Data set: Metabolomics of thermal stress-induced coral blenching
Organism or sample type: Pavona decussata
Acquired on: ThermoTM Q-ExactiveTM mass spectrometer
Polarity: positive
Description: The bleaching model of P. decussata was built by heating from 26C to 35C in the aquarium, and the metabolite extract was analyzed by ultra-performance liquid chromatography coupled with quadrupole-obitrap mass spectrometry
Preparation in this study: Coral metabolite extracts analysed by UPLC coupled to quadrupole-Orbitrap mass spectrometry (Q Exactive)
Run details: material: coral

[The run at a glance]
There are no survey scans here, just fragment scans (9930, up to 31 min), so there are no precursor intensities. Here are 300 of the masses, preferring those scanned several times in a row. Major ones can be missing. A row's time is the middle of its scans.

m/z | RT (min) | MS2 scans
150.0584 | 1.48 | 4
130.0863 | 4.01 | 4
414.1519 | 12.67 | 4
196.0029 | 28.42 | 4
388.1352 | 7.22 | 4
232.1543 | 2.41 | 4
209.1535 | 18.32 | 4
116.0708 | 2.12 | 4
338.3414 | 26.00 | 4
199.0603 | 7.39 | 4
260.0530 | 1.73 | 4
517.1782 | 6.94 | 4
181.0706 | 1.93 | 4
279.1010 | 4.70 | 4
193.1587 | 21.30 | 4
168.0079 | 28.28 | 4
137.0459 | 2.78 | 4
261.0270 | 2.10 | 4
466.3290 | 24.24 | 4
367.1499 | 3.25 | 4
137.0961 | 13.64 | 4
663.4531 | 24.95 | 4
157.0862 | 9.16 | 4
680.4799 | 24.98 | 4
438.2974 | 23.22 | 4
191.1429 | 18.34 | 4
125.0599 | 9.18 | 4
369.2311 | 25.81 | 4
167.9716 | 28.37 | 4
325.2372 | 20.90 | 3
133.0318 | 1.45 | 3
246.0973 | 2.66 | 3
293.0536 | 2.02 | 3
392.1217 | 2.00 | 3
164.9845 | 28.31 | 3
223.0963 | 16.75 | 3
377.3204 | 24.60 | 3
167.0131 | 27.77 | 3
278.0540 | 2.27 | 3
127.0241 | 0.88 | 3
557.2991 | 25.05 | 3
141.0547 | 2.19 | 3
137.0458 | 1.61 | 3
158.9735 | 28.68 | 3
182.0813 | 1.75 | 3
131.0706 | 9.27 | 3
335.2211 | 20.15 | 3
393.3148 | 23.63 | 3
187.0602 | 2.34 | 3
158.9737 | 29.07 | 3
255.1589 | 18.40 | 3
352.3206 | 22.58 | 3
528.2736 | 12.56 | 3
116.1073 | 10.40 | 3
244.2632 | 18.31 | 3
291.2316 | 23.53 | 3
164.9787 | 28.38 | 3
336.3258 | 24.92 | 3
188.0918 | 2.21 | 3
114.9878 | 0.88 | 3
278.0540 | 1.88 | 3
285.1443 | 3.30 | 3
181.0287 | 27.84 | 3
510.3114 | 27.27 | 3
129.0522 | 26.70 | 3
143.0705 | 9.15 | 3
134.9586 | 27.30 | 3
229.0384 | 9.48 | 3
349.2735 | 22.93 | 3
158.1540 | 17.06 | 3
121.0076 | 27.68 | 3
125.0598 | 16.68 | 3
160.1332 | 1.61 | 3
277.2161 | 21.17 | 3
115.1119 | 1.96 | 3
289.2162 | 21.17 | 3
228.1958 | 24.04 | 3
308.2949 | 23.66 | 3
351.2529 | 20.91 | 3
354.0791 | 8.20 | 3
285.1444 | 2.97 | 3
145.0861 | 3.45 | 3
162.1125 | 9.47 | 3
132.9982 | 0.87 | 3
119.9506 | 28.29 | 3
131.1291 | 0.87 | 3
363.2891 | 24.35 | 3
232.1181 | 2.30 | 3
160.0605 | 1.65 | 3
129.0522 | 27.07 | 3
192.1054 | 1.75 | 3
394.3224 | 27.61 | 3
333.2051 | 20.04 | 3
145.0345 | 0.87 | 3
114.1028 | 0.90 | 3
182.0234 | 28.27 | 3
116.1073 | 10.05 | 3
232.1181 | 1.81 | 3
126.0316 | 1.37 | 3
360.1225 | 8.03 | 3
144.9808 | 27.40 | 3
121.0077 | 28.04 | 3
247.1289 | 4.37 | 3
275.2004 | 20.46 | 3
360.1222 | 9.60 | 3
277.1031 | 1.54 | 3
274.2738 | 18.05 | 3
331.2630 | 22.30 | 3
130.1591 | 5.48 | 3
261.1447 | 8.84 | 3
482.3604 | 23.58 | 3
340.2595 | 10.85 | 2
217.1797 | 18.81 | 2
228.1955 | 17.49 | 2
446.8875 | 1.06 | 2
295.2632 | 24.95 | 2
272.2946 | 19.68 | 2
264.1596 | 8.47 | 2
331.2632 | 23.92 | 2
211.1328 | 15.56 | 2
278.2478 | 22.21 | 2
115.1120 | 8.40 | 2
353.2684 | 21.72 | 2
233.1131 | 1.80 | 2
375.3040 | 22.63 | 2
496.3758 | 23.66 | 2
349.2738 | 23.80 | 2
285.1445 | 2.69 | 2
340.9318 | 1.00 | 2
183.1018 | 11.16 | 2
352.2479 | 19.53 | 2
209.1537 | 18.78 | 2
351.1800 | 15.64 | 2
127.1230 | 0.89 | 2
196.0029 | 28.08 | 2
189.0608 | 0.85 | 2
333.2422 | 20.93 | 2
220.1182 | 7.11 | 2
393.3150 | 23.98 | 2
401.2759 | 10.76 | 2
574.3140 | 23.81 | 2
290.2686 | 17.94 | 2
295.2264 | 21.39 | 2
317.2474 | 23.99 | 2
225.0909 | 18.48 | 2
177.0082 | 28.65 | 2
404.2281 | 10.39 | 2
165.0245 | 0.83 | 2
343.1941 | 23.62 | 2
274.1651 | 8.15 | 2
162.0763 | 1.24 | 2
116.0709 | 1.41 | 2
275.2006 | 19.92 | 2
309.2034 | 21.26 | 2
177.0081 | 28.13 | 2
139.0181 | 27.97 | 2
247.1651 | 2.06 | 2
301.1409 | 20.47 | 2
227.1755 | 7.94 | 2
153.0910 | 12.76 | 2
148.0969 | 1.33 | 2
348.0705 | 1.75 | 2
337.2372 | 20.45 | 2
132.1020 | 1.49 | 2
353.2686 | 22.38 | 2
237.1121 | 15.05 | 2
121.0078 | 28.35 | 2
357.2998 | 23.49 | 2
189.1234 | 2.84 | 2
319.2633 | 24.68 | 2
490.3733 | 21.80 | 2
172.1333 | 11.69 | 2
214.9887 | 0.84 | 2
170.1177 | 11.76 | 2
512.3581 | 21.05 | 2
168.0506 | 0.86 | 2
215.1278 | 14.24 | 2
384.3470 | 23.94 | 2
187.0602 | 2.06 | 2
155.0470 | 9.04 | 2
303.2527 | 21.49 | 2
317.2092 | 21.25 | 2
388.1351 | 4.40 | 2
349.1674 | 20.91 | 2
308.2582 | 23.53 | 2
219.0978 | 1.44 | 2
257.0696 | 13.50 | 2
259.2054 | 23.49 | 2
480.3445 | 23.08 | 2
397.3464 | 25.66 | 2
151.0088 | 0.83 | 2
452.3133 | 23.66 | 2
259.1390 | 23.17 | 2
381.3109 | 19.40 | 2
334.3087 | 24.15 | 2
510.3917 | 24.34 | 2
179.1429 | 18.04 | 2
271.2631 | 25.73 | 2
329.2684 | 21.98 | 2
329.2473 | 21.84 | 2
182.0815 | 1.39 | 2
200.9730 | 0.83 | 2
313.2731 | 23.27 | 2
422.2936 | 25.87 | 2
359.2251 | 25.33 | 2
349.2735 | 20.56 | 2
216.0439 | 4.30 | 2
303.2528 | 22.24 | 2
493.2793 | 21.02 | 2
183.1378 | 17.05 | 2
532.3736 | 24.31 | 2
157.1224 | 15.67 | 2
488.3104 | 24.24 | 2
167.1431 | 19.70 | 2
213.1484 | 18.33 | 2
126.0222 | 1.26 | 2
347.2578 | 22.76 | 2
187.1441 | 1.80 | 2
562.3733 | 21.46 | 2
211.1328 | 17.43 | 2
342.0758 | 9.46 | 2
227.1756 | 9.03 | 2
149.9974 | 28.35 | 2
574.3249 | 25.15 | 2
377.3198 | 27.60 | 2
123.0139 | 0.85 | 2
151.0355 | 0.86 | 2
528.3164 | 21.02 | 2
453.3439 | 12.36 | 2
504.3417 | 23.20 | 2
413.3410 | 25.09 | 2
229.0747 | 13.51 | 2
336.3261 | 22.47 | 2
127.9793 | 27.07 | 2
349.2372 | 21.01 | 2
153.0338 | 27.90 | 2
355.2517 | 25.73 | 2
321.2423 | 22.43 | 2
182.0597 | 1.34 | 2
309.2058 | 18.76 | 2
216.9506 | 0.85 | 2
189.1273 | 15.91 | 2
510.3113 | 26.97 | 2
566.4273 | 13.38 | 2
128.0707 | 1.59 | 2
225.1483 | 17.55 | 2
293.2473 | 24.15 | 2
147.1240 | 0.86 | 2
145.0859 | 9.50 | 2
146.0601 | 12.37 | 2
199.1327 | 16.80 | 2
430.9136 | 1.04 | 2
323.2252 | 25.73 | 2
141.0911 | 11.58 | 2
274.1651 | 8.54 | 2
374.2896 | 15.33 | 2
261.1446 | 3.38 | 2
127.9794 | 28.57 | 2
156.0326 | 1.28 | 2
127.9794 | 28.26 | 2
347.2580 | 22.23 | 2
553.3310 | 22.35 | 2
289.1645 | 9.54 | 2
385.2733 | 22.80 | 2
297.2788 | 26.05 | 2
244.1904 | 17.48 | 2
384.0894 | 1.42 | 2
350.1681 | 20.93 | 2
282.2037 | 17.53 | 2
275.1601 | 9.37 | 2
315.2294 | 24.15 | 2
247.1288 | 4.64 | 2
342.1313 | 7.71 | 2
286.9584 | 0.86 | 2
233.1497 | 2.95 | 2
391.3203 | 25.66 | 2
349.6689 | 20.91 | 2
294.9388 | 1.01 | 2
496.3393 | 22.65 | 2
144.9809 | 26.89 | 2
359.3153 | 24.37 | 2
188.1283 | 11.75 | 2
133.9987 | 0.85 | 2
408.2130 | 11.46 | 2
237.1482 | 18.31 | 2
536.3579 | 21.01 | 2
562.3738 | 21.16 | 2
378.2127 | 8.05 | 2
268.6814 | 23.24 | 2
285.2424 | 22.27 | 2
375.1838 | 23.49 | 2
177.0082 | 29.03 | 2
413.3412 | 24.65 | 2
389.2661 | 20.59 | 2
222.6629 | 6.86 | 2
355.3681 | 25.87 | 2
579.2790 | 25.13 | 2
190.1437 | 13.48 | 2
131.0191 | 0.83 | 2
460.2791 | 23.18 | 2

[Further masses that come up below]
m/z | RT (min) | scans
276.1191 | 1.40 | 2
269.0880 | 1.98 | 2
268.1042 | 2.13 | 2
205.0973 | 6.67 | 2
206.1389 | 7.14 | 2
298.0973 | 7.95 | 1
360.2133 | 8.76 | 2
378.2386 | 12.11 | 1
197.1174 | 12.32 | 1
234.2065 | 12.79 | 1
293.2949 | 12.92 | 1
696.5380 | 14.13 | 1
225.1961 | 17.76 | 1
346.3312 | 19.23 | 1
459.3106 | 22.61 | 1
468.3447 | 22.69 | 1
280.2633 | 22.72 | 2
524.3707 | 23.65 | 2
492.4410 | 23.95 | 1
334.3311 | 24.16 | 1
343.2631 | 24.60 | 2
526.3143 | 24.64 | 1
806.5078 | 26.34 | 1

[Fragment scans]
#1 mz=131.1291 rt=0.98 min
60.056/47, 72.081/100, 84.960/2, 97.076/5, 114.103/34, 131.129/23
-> Neutral formula C5H14N4 ([M+H]+); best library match Agmatine, SMILES N(CCCCN)C(=N)N. Class: Organic nitrogen compounds > Organonitrogen compounds.
Annotated peaks: 72.081 C4H10N+; 114.103 C5H12N3+; 131.129 precursor

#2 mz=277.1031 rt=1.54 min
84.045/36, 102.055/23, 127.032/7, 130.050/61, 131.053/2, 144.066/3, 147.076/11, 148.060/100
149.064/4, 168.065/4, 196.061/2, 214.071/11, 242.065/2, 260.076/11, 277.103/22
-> Level 2: .gamma.-Glutamyl-L-glutamic Acid | C10H16N2O7 | [M+H]+ | NC(CCC(=O)NC(CCC(=O)O)C(=O)O)C(=O)O. Compound class: Carboxylic acids and derivatives.
Annotated peaks: 84.045 C4H6NO+; 102.055 C4H8NO2+; 130.050 C5H8NO3+; 147.076 C5H11N2O3+; 148.060 C5H10NO4+; 168.065 C8H10NO3+; 196.061 C9H10NO4+; 214.071 C9H12NO5+; 242.065 C10H12NO6+; 260.076 C10H14NO7+; 277.103 precursor

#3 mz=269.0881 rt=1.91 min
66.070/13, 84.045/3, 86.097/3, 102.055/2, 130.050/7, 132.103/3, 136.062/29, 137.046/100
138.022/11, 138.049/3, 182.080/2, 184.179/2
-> Likely Inosine, O=c1nc[nH]c2c1ncn2C1OC(CO)C(O)C1O (C10H12N4O5, [M+H]+). Likely class: Purine nucleosides.
Ranked candidates for C10H12N4O5 [M+H]+: 0.88 Inosine, O=c1nc[nH]c2c1ncn2C1OC(CO)C(O)C1O; 0.12 something else
Annotated peaks: 130.050 C5H8NO3+; 137.046 C5H5N4O+

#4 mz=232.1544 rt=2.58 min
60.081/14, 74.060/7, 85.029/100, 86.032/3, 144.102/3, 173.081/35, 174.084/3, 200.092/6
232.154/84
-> [M+H]+ of CAR 4:0, C11H21NO4; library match, given at the level the spectrum supports.
Annotated peaks: 60.081 C3H10N+; 85.029 C4H5O2+; 144.102 C7H14NO2+; 173.081 C8H13O4+; 232.154 precursor

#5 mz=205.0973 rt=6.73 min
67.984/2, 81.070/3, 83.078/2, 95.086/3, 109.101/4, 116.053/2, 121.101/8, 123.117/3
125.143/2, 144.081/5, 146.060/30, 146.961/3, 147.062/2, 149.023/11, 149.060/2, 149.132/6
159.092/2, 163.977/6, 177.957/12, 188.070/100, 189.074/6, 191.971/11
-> Likely Tryptophan, NC(Cc1c[nH]c2ccccc12)C(=O)O (C11H12N2O2, [M+H]+).
Ranked candidates for C11H12N2O2 [M+H]+: 0.71 Tryptophan, NC(Cc1c[nH]c2ccccc12)C(=O)O; 0.05 2-(1H-indol-3-ylmethylamino)acetic acid, O=C(O)CNCc1c[nH]c2ccccc12; 0.24 something else
Annotated peaks: 109.101 C8H13+; 121.101 C9H13+; 144.081 C10H10N+; 146.060 C9H8NO+; 188.070 C11H10NO2+

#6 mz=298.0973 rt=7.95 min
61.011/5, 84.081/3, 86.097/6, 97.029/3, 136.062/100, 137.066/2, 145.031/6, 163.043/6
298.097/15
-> [M+H]+, C11H15N5O3S, CSCC1OC(n2cnc3c(N)ncnc32)C(O)C1O, 5'-methylthioadenosine [level 2]. Belongs to Nucleosides, nucleotides, and analogues > 5-deoxyribonucleosides.
Annotated peaks: 61.011 C2H5S+; 97.029 C5H5O2+; 136.062 C5H6N5+ protonated adenine; 145.031 C6H9O2S+; 163.043 C6H11O3S+; 298.097 precursor

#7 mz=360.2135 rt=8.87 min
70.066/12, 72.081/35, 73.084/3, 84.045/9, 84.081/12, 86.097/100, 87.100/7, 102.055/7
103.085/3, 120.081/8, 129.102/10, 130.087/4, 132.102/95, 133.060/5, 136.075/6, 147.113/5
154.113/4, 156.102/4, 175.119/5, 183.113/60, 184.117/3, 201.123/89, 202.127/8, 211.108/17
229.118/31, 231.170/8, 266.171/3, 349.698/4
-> Tentatively Glu-Val-Leu, CC(C)CC(NC(=O)C(NC(=O)C(N)CCC(=O)O)C(C)C)C(=O)O or a related isomer (C16H29N3O6, [M+H]+).
Ranked candidates for C16H29N3O6 [M+H]+: 0.36 Glu-Val-Leu, CC(C)CC(NC(=O)C(NC(=O)C(N)CCC(=O)O)C(C)C)C(=O)O; 0.05 Glu-Val-Ile, CCC(C)C(NC(=O)C(NC(=O)C(N)CCC(=O)O)C(C)C)C(=O)O; 0.59 something else
Annotated peaks: 70.066 C4H8N+; 72.081 C4H10N+; 84.045 C4H6NO+; 84.081 C5H10N+; 86.097 C5H12N+; 102.055 C4H8NO2+; 120.081 C8H10N+; 129.102 C6H13N2O+; 132.102 C6H14NO2+; 133.060 C4H9N2O3+; 136.075 C8H10NO+; 147.113 C6H15N2O2+; 183.113 C9H15N2O2+; 201.123 C9H17N2O3+; 211.108 C10H15N2O3+; 229.118 C10H17N2O4+; 231.170 C11H23N2O3+

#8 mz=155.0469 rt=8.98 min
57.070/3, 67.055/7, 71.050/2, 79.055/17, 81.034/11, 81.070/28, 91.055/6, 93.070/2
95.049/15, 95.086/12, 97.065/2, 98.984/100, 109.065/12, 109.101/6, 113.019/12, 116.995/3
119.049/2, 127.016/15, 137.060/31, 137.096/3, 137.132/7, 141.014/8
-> Likely Diethyl hydrogen phosphate, CCOP(=O)(O)OCC (C4H11O4P, [M+H]+). Some main peaks are unassigned, so the spectrum may be mixed.

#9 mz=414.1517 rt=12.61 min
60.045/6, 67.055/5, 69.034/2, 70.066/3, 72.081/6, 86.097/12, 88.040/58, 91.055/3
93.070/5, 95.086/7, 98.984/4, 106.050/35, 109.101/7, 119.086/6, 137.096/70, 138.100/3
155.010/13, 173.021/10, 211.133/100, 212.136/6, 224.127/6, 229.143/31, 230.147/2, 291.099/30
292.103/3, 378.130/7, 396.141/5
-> Tentatively the lipid LPS 9:1;O (C15H28NO10P, [M+H]+).
Annotated peaks: 60.045 C2H6NO+; 67.055 C5H7+; 72.081 C4H10N+; 86.097 C5H12N+; 88.040 C3H6NO2+; 93.070 C7H9+; 95.086 C7H11+; 98.984 H4O4P+; 106.050 C3H8NO3+; 109.101 C8H13+; 119.086 C9H11+; 137.096 C9H13O+; 155.010 C3H8O5P+; 173.021 C3H10O6P+; 211.133 C12H19O3+; 229.143 C12H21O4+; 291.099 C12H20O6P+

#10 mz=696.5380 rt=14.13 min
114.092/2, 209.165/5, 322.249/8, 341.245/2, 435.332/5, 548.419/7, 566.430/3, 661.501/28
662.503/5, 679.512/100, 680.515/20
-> [M+NH4]+ of C36H66N6O6; best candidate, uncertain: O=C1CCCCCNC(=O)CCCCCNC(=O)CCCCCNC(=O)CCCCCNC(=O)CCCCCNC(=O)CCCCCN1.
Ranked candidates for C36H66N6O6 [M+NH4]+: 0.52 O=C1CCCCCNC(=O)CCCCCNC(=O)CCCCCNC(=O)CCCCCNC(=O)CCCCCNC(=O)CCCCCN1; 0.04 CC(C)CC1NC(=O)C(CC(C)C)NC(=O)C(CC(C)C)NC(=O)C(CC(C)C)NC(=O)C(CC(C)C)NC(=O)C(CC(C)C)NC1=O; 0.44 something else
Annotated peaks: 209.165 C12H21N2O+; 322.249 C18H32N3O2+; 548.419 C30H54N5O4+; 661.501 C36H65N6O5+; 679.512 C36H67N6O6+

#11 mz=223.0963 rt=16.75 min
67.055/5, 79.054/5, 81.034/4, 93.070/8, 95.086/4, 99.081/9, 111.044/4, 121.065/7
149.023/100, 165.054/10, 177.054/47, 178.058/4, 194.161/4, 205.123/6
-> Likely Diethyl phthalate, CCOC(=O)c1ccccc1C(=O)OCC (C12H14O4, [M+H]+). Likely class: Benzene and substituted derivatives.
Ranked candidates for C12H14O4 [M+H]+: 0.89 Diethyl phthalate, CCOC(=O)c1ccccc1C(=O)OCC; 0.11 something else
Annotated peaks: 67.055 C5H7+; 79.054 C6H7+; 93.070 C7H9+; 99.081 C6H11O+; 111.044 C6H7O2+; 121.065 C8H9O+; 149.023 C8H5O3+; 165.054 C9H9O3+; 177.054 C10H9O3+

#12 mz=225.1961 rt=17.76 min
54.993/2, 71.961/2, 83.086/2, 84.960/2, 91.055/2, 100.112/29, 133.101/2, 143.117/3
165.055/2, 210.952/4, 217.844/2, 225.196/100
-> [M+H]+ of C13H24N2O; best candidate, uncertain: Dicyclohexylurea, O=C(NC1CCCCC1)NC1CCCCC1. A better scan would help confirm this.
Ranked candidates for C13H24N2O [M+H]+: 0.59 Dicyclohexylurea, O=C(NC1CCCCC1)NC1CCCCC1; 0.41 something else
Annotated peaks: 83.086 C6H11+; 91.055 C7H7+; 100.112 C6H14N+; 133.101 C10H13+; 143.117 C7H15N2O+; 225.196 precursor

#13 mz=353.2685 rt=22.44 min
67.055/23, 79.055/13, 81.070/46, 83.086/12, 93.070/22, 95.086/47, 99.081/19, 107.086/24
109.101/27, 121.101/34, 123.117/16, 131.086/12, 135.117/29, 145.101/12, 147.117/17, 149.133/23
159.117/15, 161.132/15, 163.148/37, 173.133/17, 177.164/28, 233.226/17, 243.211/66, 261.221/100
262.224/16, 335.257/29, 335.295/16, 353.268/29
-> Tentatively the lipid MG 18:3 (C21H36O4, [M+H]+).
Annotated peaks: 67.055 C5H7+; 79.055 C6H7+; 81.070 C6H9+; 83.086 C6H11+; 93.070 C7H9+; 95.086 C7H11+; 99.081 C6H11O+; 107.086 C8H11+; 109.101 C8H13+; 121.101 C9H13+; 123.117 C9H15+; 131.086 C10H11+; 135.117 C10H15+; 145.101 C11H13+; 147.117 C11H15+; 149.133 C11H17+; 159.117 C12H15+; 161.132 C12H17+; 163.148 C12H19+; 173.133 C13H17+; 177.164 C13H21+; 233.226 C17H29+; 243.211 C18H27+; 261.221 C18H29O+; 335.257 C21H35O3+; 353.268 precursor

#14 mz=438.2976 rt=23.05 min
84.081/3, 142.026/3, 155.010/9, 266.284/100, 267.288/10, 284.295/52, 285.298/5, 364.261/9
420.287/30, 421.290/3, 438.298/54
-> LPE O-16:1, C21H44NO6P, [M+H]+ (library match).
Annotated peaks: 84.081 C5H10N+; 142.026 C2H9NO4P+; 155.010 C3H8O5P+; 266.284 C18H36N+; 284.295 C18H38NO+; 364.261 C18H39NO4P+; 420.287 C21H43NO5P+; 438.298 precursor

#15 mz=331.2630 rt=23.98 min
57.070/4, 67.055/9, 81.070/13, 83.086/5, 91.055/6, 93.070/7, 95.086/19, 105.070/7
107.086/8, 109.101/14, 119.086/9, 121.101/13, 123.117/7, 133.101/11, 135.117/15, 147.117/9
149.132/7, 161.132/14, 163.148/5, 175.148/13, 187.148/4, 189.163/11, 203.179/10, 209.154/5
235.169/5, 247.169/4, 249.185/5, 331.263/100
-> Tentatively the lipid FA 22:4;O (C22H36O3, [M+H-H2O]+).
Annotated peaks: 57.070 C4H9+; 67.055 C5H7+; 81.070 C6H9+; 83.086 C6H11+; 91.055 C7H7+; 93.070 C7H9+; 95.086 C7H11+; 105.070 C8H9+; 107.086 C8H11+; 109.101 C8H13+; 119.086 C9H11+; 121.101 C9H13+; 123.117 C9H15+; 133.101 C10H13+; 135.117 C10H15+; 147.117 C11H15+; 149.132 C11H17+; 161.132 C12H17+; 163.148 C12H19+; 175.148 C13H19+; 187.148 C14H19+; 189.163 C14H21+; 203.179 C15H23+; 209.154 C13H21O2+; 235.169 C15H23O2+; 247.169 C16H23O2+; 249.185 C16H25O2+; 331.263 precursor

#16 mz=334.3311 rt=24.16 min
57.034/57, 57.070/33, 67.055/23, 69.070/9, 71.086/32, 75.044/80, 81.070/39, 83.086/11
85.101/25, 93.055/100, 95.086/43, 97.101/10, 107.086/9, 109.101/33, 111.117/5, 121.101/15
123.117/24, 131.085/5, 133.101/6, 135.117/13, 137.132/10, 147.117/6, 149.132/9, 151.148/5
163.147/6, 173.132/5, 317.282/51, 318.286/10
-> Tentatively the lipid MG O-16:0 (C19H40O3, [M+NH4]+).
Annotated peaks: 57.034 C3H5O+; 57.070 C4H9+; 67.055 C5H7+; 69.070 C5H9+; 71.086 C5H11+; 75.044 C3H7O2+; 81.070 C6H9+; 83.086 C6H11+; 85.101 C6H13+; 93.055 C3H9O3+; 95.086 C7H11+; 97.101 C7H13+; 107.086 C8H11+; 109.101 C8H13+; 111.117 C8H15+; 121.101 C9H13+; 123.117 C9H15+; 135.117 C10H15+; 137.132 C10H17+; 149.132 C11H17+; 151.148 C11H19+; 163.147 C12H19+

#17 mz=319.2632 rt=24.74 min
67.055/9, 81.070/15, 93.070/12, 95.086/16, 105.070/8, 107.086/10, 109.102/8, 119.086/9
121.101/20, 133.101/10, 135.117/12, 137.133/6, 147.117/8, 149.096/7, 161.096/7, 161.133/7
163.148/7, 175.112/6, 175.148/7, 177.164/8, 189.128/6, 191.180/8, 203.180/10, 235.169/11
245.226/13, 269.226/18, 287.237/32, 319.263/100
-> FA 20:4 methyl ester, C21H34O2, [M+H]+ (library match). Double-bond position and branching are not determined. Class: fatty acid ester.
Annotated peaks: 93.070 C7H9+; 95.086 C7H11+; 105.070 C8H9+; 107.086 C8H11+; 109.102 C8H13+; 119.086 C9H11+; 121.101 C9H13+; 133.101 C10H13+; 135.117 C10H15+; 137.133 C10H17+; 147.117 C11H15+; 149.096 C10H13O+; 161.096 C11H13O+; 161.133 C12H17+; 163.148 C12H19+; 175.112 C12H15O+; 175.148 C13H19+; 177.164 C13H21+; 189.128 C13H17O+; 191.180 C14H23+; 203.180 C15H23+; 235.169 C15H23O2+; 245.226 C18H29+; 269.226 C20H29+; 287.237 C20H31O+; 319.263 precursor

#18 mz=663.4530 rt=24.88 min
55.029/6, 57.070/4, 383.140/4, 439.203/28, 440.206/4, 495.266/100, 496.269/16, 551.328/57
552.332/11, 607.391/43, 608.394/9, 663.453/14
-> Putatively Tris(2,4-di-tert-butylphenyl)phosphate (C42H63O4P, [M+H]+): CC(C)(C)c1ccc(OP(=O)(Oc2ccc(C(C)(C)C)cc2C(C)(C)C)Oc2ccc(C(C)(C)C)cc2C(C)(C)C)c(C(C)(C)C)c1.
Annotated peaks: 383.140 C22H24O4P+; 439.203 C26H32O4P+; 495.266 C30H40O4P+; 551.328 C34H48O4P+; 607.391 C38H56O4P+; 663.453 precursor

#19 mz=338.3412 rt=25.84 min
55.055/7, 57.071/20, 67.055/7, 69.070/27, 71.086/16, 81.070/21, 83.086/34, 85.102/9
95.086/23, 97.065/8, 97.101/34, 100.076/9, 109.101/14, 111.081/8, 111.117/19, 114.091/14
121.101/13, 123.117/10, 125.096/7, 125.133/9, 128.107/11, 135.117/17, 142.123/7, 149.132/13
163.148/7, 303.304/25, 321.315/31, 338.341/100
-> FA 22:1 amide, C22H43NO, [M+H]+ (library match). (fatty acid amide).
Annotated peaks: 55.055 C4H7+; 57.071 C4H9+; 67.055 C5H7+; 69.070 C5H9+; 71.086 C5H11+; 81.070 C6H9+; 83.086 C6H11+; 85.102 C6H13+; 95.086 C7H11+; 97.065 C6H9O+; 97.101 C7H13+; 100.076 C5H10NO+; 109.101 C8H13+; 111.081 C7H11O+; 111.117 C8H15+; 114.091 C6H12NO+; 121.101 C9H13+; 123.117 C9H15+; 125.096 C8H13O+; 125.133 C9H17+; 128.107 C7H14NO+; 135.117 C10H15+; 142.123 C8H16NO+; 149.132 C11H17+; 163.148 C12H19+; 303.304 C22H39+; 321.315 C22H41O+; 338.341 precursor

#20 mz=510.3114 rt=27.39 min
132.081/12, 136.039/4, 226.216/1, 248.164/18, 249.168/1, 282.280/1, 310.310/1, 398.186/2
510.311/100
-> [M+H]+ of C33H39N3O2; best candidate, uncertain: Cyasorb, CCCCCCCCOc1ccc(-c2nc(-c3ccc(C)cc3C)nc(-c3ccc(C)cc3C)n2)c(O)c1. Likely class: Phenol ethers.
Ranked candidates for C33H39N3O2 [M+H]+: 0.63 Cyasorb, CCCCCCCCOc1ccc(-c2nc(-c3ccc(C)cc3C)nc(-c3ccc(C)cc3C)n2)c(O)c1; 0.03 CCCCC(CC)COc1ccc(-c2nc(-c3ccc(C)cc3C)nc(-c3ccc(C)cc3C)n2)c(O)c1; 0.34 something else
Annotated peaks: 132.081 C9H10N+; 136.039 C7H6NO2+; 248.164 C15H22NO2+; 398.186 C25H24N3O2+; 510.311 precursor

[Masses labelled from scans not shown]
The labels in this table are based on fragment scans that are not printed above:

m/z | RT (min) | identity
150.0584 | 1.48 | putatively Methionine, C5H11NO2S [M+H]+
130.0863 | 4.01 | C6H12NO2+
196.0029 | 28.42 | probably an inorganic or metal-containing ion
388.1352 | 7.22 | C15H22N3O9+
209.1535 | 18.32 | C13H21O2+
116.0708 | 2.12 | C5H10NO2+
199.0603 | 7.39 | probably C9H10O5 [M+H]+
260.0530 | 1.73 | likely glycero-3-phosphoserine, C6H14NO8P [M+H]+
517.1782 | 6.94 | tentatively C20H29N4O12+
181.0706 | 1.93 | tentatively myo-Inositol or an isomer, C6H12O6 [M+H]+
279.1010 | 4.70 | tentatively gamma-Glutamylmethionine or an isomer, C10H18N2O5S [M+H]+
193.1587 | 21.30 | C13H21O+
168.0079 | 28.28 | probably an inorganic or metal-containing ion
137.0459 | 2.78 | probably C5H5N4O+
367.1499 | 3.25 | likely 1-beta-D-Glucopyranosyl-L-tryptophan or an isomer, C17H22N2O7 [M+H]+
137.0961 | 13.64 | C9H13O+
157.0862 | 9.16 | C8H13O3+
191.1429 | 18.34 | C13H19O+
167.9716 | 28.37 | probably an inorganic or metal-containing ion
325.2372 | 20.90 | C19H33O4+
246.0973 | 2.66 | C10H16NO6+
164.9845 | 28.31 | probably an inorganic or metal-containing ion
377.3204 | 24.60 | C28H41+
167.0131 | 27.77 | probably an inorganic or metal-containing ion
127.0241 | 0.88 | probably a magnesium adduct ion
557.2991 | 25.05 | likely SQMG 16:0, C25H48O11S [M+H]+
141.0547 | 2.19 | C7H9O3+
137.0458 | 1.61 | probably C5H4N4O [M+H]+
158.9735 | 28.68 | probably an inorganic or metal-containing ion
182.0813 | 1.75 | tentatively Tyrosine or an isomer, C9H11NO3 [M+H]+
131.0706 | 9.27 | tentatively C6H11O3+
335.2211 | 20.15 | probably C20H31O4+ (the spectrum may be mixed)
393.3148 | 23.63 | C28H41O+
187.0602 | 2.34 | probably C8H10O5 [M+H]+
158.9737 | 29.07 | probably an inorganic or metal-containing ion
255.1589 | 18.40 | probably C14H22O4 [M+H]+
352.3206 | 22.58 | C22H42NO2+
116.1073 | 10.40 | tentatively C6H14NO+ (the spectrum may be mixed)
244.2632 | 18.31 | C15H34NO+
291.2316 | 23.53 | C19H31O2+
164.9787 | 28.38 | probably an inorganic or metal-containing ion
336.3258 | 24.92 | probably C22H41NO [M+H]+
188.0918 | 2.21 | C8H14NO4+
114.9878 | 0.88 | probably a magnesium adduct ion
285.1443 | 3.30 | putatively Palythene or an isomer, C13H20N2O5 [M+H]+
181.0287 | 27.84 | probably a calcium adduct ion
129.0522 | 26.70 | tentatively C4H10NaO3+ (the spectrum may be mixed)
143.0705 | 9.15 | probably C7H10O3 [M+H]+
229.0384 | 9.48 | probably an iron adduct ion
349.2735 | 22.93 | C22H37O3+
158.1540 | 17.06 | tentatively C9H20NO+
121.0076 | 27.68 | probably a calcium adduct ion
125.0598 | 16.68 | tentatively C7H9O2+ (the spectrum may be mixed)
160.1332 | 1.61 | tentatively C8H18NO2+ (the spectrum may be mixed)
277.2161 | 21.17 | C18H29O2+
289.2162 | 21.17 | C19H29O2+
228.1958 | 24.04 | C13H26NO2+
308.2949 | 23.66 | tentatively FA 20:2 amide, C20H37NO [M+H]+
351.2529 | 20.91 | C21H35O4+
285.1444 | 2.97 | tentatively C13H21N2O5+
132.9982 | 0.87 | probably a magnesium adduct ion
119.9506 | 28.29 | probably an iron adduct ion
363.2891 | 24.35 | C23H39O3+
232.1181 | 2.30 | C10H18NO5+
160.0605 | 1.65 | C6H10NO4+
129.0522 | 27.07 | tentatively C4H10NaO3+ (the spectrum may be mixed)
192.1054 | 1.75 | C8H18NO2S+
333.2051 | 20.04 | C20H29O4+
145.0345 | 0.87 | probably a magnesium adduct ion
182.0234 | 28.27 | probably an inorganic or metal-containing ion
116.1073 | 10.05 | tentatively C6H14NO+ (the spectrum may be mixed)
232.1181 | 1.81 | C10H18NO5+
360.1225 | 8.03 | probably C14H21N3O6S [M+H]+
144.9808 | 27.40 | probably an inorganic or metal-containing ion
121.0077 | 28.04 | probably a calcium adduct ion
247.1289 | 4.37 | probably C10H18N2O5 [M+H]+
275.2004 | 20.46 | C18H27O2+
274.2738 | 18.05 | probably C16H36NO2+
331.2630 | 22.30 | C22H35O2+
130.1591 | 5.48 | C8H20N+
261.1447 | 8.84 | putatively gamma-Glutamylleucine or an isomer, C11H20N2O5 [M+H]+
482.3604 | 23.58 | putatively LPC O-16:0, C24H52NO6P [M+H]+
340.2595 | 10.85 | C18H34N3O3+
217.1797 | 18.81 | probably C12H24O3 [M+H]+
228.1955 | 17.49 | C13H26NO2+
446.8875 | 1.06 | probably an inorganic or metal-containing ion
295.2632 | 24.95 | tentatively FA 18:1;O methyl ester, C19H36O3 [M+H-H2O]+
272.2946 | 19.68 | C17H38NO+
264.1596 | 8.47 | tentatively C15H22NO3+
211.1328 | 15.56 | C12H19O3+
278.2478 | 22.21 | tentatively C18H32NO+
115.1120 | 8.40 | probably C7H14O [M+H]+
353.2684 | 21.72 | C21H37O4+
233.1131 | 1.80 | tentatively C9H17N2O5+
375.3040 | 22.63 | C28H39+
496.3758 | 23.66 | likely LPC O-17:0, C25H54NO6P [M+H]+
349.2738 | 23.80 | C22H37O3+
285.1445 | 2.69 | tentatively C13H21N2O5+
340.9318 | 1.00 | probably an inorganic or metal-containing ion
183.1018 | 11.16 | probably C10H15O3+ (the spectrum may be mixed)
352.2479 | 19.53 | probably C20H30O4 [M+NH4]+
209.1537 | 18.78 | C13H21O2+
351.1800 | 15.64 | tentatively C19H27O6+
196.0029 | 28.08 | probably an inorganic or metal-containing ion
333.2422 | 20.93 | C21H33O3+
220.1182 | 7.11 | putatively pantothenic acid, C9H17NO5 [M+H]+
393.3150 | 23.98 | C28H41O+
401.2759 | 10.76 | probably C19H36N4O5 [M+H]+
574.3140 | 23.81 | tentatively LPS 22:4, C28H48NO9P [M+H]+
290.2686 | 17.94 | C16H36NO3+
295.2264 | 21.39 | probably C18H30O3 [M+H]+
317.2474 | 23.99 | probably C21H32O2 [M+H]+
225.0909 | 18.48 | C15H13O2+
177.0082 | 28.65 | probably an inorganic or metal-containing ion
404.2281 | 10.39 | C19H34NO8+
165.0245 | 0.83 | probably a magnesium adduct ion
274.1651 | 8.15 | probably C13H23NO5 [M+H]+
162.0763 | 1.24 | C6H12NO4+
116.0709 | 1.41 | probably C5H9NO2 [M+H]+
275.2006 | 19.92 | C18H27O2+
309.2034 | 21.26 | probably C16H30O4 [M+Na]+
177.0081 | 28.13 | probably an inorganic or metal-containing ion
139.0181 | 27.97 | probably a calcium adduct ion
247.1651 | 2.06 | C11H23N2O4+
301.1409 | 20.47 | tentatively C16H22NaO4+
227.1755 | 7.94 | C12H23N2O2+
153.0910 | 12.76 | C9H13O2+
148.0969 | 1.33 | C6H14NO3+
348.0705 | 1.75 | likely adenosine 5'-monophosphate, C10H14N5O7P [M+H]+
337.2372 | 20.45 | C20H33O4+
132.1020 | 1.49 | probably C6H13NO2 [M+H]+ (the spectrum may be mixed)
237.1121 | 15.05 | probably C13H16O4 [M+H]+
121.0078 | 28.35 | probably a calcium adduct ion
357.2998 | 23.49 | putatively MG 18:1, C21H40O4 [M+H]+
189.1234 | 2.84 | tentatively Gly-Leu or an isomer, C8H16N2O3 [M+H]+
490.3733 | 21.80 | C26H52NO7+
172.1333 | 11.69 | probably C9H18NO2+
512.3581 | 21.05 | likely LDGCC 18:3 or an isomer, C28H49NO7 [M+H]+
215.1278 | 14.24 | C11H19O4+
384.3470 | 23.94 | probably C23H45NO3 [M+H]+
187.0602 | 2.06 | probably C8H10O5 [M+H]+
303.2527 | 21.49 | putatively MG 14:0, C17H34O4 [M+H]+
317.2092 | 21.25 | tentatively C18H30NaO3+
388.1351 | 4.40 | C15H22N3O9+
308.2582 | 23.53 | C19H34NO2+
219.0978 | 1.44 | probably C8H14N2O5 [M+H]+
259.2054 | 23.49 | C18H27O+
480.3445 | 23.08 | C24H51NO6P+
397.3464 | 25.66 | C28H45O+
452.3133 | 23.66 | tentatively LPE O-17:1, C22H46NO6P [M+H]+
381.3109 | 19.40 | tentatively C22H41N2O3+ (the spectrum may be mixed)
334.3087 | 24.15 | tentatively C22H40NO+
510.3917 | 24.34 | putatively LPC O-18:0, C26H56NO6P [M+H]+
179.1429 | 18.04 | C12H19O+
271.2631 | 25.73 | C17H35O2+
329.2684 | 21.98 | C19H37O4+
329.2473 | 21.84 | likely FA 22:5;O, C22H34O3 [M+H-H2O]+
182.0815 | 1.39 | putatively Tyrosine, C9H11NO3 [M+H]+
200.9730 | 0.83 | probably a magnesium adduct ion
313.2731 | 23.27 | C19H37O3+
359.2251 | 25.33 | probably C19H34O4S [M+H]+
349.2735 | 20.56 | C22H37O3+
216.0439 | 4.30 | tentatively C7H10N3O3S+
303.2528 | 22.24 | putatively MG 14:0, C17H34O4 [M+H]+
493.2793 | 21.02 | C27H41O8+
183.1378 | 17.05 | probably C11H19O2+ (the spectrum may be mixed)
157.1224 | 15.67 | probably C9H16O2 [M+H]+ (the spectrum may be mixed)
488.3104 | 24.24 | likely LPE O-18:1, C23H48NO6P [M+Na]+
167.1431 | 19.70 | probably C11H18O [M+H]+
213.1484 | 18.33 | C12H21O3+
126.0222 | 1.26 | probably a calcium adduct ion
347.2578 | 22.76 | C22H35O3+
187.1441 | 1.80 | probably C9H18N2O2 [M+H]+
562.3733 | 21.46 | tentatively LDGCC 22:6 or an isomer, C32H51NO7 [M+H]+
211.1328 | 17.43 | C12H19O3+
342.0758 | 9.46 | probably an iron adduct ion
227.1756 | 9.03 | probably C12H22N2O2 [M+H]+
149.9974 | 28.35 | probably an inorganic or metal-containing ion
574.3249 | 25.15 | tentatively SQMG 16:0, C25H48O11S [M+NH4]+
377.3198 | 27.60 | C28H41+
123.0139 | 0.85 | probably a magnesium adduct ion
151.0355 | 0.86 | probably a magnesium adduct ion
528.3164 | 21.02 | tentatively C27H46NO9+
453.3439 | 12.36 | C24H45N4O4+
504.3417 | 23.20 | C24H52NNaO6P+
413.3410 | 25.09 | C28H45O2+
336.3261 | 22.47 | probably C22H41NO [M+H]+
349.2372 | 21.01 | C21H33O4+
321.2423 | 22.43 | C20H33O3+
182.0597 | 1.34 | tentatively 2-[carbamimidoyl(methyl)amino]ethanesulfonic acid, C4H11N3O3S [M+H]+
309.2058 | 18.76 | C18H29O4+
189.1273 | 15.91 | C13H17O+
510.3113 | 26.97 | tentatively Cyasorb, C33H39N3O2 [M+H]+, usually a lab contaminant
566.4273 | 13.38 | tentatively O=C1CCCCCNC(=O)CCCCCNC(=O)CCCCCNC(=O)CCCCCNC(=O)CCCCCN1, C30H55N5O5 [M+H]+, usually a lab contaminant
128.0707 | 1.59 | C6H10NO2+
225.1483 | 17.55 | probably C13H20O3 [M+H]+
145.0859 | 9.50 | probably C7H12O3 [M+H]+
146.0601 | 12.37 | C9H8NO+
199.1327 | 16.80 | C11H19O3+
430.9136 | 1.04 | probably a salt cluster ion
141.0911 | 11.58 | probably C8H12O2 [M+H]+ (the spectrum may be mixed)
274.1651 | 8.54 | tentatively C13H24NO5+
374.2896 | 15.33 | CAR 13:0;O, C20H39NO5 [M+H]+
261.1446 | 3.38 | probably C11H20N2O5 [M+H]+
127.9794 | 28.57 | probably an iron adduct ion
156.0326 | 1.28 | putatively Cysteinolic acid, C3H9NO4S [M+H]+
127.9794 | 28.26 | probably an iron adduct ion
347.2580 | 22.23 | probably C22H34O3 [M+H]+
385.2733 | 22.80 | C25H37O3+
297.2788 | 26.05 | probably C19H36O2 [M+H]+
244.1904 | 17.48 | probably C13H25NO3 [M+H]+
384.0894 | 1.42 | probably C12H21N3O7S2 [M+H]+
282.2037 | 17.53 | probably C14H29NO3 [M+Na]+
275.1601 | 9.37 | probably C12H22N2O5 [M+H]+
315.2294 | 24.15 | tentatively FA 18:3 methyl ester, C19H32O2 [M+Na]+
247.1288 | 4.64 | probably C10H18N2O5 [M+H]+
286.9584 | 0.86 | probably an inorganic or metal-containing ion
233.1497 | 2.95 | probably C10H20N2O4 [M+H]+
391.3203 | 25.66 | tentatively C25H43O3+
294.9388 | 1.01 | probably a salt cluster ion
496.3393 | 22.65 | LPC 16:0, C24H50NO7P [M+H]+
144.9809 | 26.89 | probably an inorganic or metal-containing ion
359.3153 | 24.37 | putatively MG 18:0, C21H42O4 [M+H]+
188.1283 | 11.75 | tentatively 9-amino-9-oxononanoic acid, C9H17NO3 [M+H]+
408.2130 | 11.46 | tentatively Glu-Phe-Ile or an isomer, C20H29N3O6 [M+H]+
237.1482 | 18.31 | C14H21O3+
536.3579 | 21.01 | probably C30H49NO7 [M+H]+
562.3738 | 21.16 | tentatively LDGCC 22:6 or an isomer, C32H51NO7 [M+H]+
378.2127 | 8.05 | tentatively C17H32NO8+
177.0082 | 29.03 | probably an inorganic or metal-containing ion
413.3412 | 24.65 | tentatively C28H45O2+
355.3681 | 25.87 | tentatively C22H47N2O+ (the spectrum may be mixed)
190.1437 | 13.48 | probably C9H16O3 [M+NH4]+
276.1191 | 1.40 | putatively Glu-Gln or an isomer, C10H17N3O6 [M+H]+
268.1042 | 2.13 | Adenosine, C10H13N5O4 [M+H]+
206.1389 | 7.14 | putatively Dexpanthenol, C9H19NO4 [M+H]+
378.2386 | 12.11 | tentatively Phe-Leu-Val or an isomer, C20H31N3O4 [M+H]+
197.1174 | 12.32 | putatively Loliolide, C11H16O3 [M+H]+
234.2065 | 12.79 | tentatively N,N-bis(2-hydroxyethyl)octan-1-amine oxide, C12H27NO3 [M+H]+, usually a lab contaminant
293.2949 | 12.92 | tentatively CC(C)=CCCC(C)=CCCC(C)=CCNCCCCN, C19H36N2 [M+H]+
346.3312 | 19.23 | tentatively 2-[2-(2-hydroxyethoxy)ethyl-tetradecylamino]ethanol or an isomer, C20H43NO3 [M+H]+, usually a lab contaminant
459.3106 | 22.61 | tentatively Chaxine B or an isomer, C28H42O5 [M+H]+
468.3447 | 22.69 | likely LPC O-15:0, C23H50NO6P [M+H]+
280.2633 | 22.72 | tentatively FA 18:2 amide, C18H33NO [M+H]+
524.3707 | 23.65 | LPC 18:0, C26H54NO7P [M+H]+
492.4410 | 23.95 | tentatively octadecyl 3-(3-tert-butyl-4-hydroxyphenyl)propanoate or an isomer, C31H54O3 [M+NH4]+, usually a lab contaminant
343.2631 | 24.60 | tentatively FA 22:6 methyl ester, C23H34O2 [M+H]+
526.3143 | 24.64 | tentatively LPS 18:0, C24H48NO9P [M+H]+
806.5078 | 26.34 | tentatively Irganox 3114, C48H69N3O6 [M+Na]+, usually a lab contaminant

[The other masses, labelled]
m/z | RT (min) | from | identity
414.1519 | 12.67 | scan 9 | tentatively LPS 9:1;O, C15H28NO10P [M+H]+
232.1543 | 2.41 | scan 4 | putatively CAR 4:0, C11H21NO4 [M+H]+
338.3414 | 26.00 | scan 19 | putatively FA 22:1 amide, C22H43NO [M+H]+, usually a lab contaminant
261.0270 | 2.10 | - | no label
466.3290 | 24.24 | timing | probably [M+H]+ of the molecule that gives 488.3104 (likely LPE O-18:1)
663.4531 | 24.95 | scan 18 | putatively Tris(2,4-di-tert-butylphenyl)phosphate, C42H63O4P [M+H]+, usually a lab contaminant
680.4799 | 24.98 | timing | probably [M+NH4]+ of the molecule that gives 663.4531 (putatively Tris(2,4-di-tert-butylphenyl)phosphate), usually a lab contaminant
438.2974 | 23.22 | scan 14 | putatively LPE O-16:1, C21H44NO6P [M+H]+
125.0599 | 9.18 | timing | probably [M+H-H2O]+ of the molecule that gives 143.0705 (C7H10O3)
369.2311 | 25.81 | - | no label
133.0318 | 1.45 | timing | probably [M+H-NH3]+ of the molecule that gives 150.0584 (putatively Methionine)
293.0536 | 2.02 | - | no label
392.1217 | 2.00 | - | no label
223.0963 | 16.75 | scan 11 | likely Diethyl phthalate, C12H14O4 [M+H]+, usually a lab contaminant
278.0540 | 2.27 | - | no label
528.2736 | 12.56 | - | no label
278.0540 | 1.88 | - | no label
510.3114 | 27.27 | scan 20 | tentatively Cyasorb, C33H39N3O2 [M+H]+, usually a lab contaminant
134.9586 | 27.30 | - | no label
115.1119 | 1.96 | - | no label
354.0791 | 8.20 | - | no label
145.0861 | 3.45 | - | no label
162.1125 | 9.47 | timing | probably [M+NH4]+ of the molecule that gives 145.0859 (C7H12O3)
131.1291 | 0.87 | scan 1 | putatively Agmatine, C5H14N4 [M+H]+
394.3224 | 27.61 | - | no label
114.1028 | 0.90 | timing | probably [M+H-NH3]+ of the molecule that gives 131.1291 (putatively Agmatine)
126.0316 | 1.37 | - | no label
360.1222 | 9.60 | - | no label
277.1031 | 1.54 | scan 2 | putatively .gamma.-Glutamyl-L-glutamic Acid, C10H16N2O7 [M+H]+
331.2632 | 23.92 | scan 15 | tentatively FA 22:4;O, C22H36O3 [M+H-H2O]+
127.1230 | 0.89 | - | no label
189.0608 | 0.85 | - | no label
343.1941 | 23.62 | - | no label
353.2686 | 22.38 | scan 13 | tentatively MG 18:3, C21H36O4 [M+H]+
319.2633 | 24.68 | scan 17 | putatively FA 20:4 methyl ester, C21H34O2 [M+H]+
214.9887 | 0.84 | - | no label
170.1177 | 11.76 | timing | probably [M+H-H2O]+ of the molecule that gives 188.1283 (tentatively 9-amino-9-oxononanoic acid)
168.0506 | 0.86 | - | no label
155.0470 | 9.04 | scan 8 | likely Diethyl hydrogen phosphate, C4H11O4P [M+H]+ (the spectrum may be mixed), usually a lab contaminant
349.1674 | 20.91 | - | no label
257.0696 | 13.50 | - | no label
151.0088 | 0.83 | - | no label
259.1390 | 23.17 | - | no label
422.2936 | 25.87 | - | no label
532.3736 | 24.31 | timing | probably [M+Na]+ of the molecule that gives 510.3917 (putatively LPC O-18:0)
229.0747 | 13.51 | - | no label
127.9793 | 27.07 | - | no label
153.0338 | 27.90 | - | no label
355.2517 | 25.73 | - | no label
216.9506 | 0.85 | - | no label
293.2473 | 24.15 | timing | probably [M+H]+ of the molecule that gives 315.2294 (tentatively FA 18:3 methyl ester)
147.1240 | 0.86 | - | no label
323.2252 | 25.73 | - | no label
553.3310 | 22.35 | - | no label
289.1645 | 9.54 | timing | probably [2M+H]+ of the molecule that gives 145.0859 (C7H12O3)
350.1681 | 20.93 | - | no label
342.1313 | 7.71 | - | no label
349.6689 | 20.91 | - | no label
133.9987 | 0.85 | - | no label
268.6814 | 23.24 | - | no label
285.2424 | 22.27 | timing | probably [M+H-H2O]+ of the molecule that gives 303.2528 (putatively MG 14:0)
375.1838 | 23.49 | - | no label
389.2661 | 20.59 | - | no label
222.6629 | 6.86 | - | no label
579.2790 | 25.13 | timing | probably [M+Na]+ of the molecule that gives 557.2991 (likely SQMG 16:0)
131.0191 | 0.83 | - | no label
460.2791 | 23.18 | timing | probably [M+Na]+ of the molecule that gives 438.2974 (putatively LPE O-16:1)
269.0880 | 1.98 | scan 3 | likely Inosine, C10H12N4O5 [M+H]+
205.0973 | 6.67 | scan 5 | likely Tryptophan, C11H12N2O2 [M+H]+
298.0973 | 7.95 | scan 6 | putatively 5'-methylthioadenosine, C11H15N5O3S [M+H]+
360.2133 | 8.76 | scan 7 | tentatively Glu-Val-Leu or an isomer, C16H29N3O6 [M+H]+
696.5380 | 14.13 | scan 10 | tentatively O=C1CCCCCNC(=O)CCCCCNC(=O)CCCCCNC(=O)CCCCCNC(=O)CCCCCNC(=O)CCCCCN1, C36H66N6O6 [M+NH4]+, usually a lab contaminant
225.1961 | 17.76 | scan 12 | tentatively Dicyclohexylurea, C13H24N2O [M+H]+, usually a lab contaminant
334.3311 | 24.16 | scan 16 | tentatively MG O-16:0, C19H40O3 [M+NH4]+

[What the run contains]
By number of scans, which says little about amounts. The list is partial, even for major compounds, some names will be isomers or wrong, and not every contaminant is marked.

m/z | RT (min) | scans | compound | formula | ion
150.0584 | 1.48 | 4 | putatively Methionine | C5H11NO2S | [M+H]+
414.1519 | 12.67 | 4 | tentatively LPS 9:1;O | C15H28NO10P | [M+H]+
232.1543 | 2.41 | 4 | putatively CAR 4:0 | C11H21NO4 | [M+H]+
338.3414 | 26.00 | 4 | putatively FA 22:1 amide, usually a lab contaminant | C22H43NO | [M+H]+
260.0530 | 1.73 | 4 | likely glycero-3-phosphoserine | C6H14NO8P | [M+H]+
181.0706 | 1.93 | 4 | tentatively myo-Inositol or an isomer | C6H12O6 | [M+H]+
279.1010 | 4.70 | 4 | tentatively gamma-Glutamylmethionine or an isomer | C10H18N2O5S | [M+H]+
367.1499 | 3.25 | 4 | likely 1-beta-D-Glucopyranosyl-L-tryptophan or an isomer | C17H22N2O7 | [M+H]+
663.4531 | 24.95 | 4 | putatively Tris(2,4-di-tert-butylphenyl)phosphate, usually a lab contaminant | C42H63O4P | [M+H]+
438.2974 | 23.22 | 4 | putatively LPE O-16:1 | C21H44NO6P | [M+H]+
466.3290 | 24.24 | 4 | likely LPE O-18:1 | C23H48NO6P | probably [M+H]+
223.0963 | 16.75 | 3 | likely Diethyl phthalate, usually a lab contaminant | C12H14O4 | [M+H]+
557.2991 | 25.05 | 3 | likely SQMG 16:0 | C25H48O11S | [M+H]+
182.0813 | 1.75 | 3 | tentatively Tyrosine or an isomer | C9H11NO3 | [M+H]+
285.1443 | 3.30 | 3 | putatively Palythene or an isomer | C13H20N2O5 | [M+H]+
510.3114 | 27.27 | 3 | tentatively Cyasorb, usually a lab contaminant | C33H39N3O2 | [M+H]+
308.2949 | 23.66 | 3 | tentatively FA 20:2 amide | C20H37NO | [M+H]+
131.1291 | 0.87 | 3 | putatively Agmatine | C5H14N4 | [M+H]+
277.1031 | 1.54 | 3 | putatively .gamma.-Glutamyl-L-glutamic Acid | C10H16N2O7 | [M+H]+
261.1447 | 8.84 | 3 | putatively gamma-Glutamylleucine or an isomer | C11H20N2O5 | [M+H]+
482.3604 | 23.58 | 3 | putatively LPC O-16:0 | C24H52NO6P | [M+H]+
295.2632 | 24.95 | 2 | tentatively FA 18:1;O methyl ester | C19H36O3 | [M+H-H2O]+
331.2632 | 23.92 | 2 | tentatively FA 22:4;O | C22H36O3 | [M+H-H2O]+
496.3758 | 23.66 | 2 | likely LPC O-17:0 | C25H54NO6P | [M+H]+
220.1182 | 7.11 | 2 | putatively pantothenic acid | C9H17NO5 | [M+H]+
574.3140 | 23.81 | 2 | tentatively LPS 22:4 | C28H48NO9P | [M+H]+
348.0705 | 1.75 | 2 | likely adenosine 5'-monophosphate | C10H14N5O7P | [M+H]+
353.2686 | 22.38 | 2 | tentatively MG 18:3 | C21H36O4 | [M+H]+
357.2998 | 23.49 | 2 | putatively MG 18:1 | C21H40O4 | [M+H]+
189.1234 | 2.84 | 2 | tentatively Gly-Leu or an isomer | C8H16N2O3 | [M+H]+
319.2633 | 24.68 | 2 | putatively FA 20:4 methyl ester | C21H34O2 | [M+H]+
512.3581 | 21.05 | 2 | likely LDGCC 18:3 or an isomer | C28H49NO7 | [M+H]+
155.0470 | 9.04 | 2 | likely Diethyl hydrogen phosphate (the spectrum may be mixed), usually a lab contaminant | C4H11O4P | [M+H]+
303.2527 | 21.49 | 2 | putatively MG 14:0 | C17H34O4 | [M+H]+
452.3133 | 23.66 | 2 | tentatively LPE O-17:1 | C22H46NO6P | [M+H]+
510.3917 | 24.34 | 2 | putatively LPC O-18:0 | C26H56NO6P | [M+H]+
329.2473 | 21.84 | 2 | likely FA 22:5;O | C22H34O3 | [M+H-H2O]+
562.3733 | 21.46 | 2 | tentatively LDGCC 22:6 or an isomer | C32H51NO7 | [M+H]+
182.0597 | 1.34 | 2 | tentatively 2-[carbamimidoyl(methyl)amino]ethanesulfonic acid | C4H11N3O3S | [M+H]+
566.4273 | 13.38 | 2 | tentatively O=C1CCCCCNC(=O)CCCCCNC(=O)CCCCCNC(=O)CCCCCNC(=O)CCCCCN1, usually a lab contaminant | C30H55N5O5 | [M+H]+
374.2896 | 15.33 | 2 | CAR 13:0;O | C20H39NO5 | [M+H]+
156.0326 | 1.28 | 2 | putatively Cysteinolic acid | C3H9NO4S | [M+H]+
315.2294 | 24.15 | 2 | tentatively FA 18:3 methyl ester | C19H32O2 | [M+Na]+
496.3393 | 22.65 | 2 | LPC 16:0 | C24H50NO7P | [M+H]+
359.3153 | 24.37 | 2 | putatively MG 18:0 | C21H42O4 | [M+H]+
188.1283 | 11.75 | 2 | tentatively 9-amino-9-oxononanoic acid | C9H17NO3 | [M+H]+
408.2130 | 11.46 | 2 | tentatively Glu-Phe-Ile or an isomer | C20H29N3O6 | [M+H]+
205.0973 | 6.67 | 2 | likely Tryptophan | C11H12N2O2 | [M+H]+
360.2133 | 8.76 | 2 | tentatively Glu-Val-Leu or an isomer | C16H29N3O6 | [M+H]+
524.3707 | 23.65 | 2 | LPC 18:0 | C26H54NO7P | [M+H]+
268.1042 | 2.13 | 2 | Adenosine | C10H13N5O4 | [M+H]+
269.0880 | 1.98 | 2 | likely Inosine | C10H12N4O5 | [M+H]+
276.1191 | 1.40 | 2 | putatively Glu-Gln or an isomer | C10H17N3O6 | [M+H]+
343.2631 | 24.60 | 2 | tentatively FA 22:6 methyl ester | C23H34O2 | [M+H]+
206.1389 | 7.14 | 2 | putatively Dexpanthenol | C9H19NO4 | [M+H]+
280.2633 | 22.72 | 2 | tentatively FA 18:2 amide | C18H33NO | [M+H]+
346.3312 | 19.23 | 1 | tentatively 2-[2-(2-hydroxyethoxy)ethyl-tetradecylamino]ethanol or an isomer, usually a lab contaminant | C20H43NO3 | [M+H]+
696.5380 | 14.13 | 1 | tentatively O=C1CCCCCNC(=O)CCCCCNC(=O)CCCCCNC(=O)CCCCCNC(=O)CCCCCNC(=O)CCCCCN1, usually a lab contaminant | C36H66N6O6 | [M+NH4]+
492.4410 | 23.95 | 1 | tentatively octadecyl 3-(3-tert-butyl-4-hydroxyphenyl)propanoate or an isomer, usually a lab contaminant | C31H54O3 | [M+NH4]+
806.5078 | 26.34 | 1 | tentatively Irganox 3114, usually a lab contaminant | C48H69N3O6 | [M+Na]+
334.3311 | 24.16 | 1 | tentatively MG O-16:0 | C19H40O3 | [M+NH4]+
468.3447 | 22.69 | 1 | likely LPC O-15:0 | C23H50NO6P | [M+H]+
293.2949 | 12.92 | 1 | tentatively CC(C)=CCCC(C)=CCCC(C)=CCNCCCCN | C19H36N2 | [M+H]+
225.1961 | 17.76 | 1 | tentatively Dicyclohexylurea, usually a lab contaminant | C13H24N2O | [M+H]+
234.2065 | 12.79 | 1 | tentatively N,N-bis(2-hydroxyethyl)octan-1-amine oxide, usually a lab contaminant | C12H27NO3 | [M+H]+
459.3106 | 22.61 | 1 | tentatively Chaxine B or an isomer | C28H42O5 | [M+H]+
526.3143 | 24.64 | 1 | tentatively LPS 18:0 | C24H48NO9P | [M+H]+
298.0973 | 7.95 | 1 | putatively 5'-methylthioadenosine | C11H15N5O3S | [M+H]+
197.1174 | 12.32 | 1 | putatively Loliolide | C11H16O3 | [M+H]+
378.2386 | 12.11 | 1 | tentatively Phe-Leu-Val or an isomer | C20H31N3O4 | [M+H]+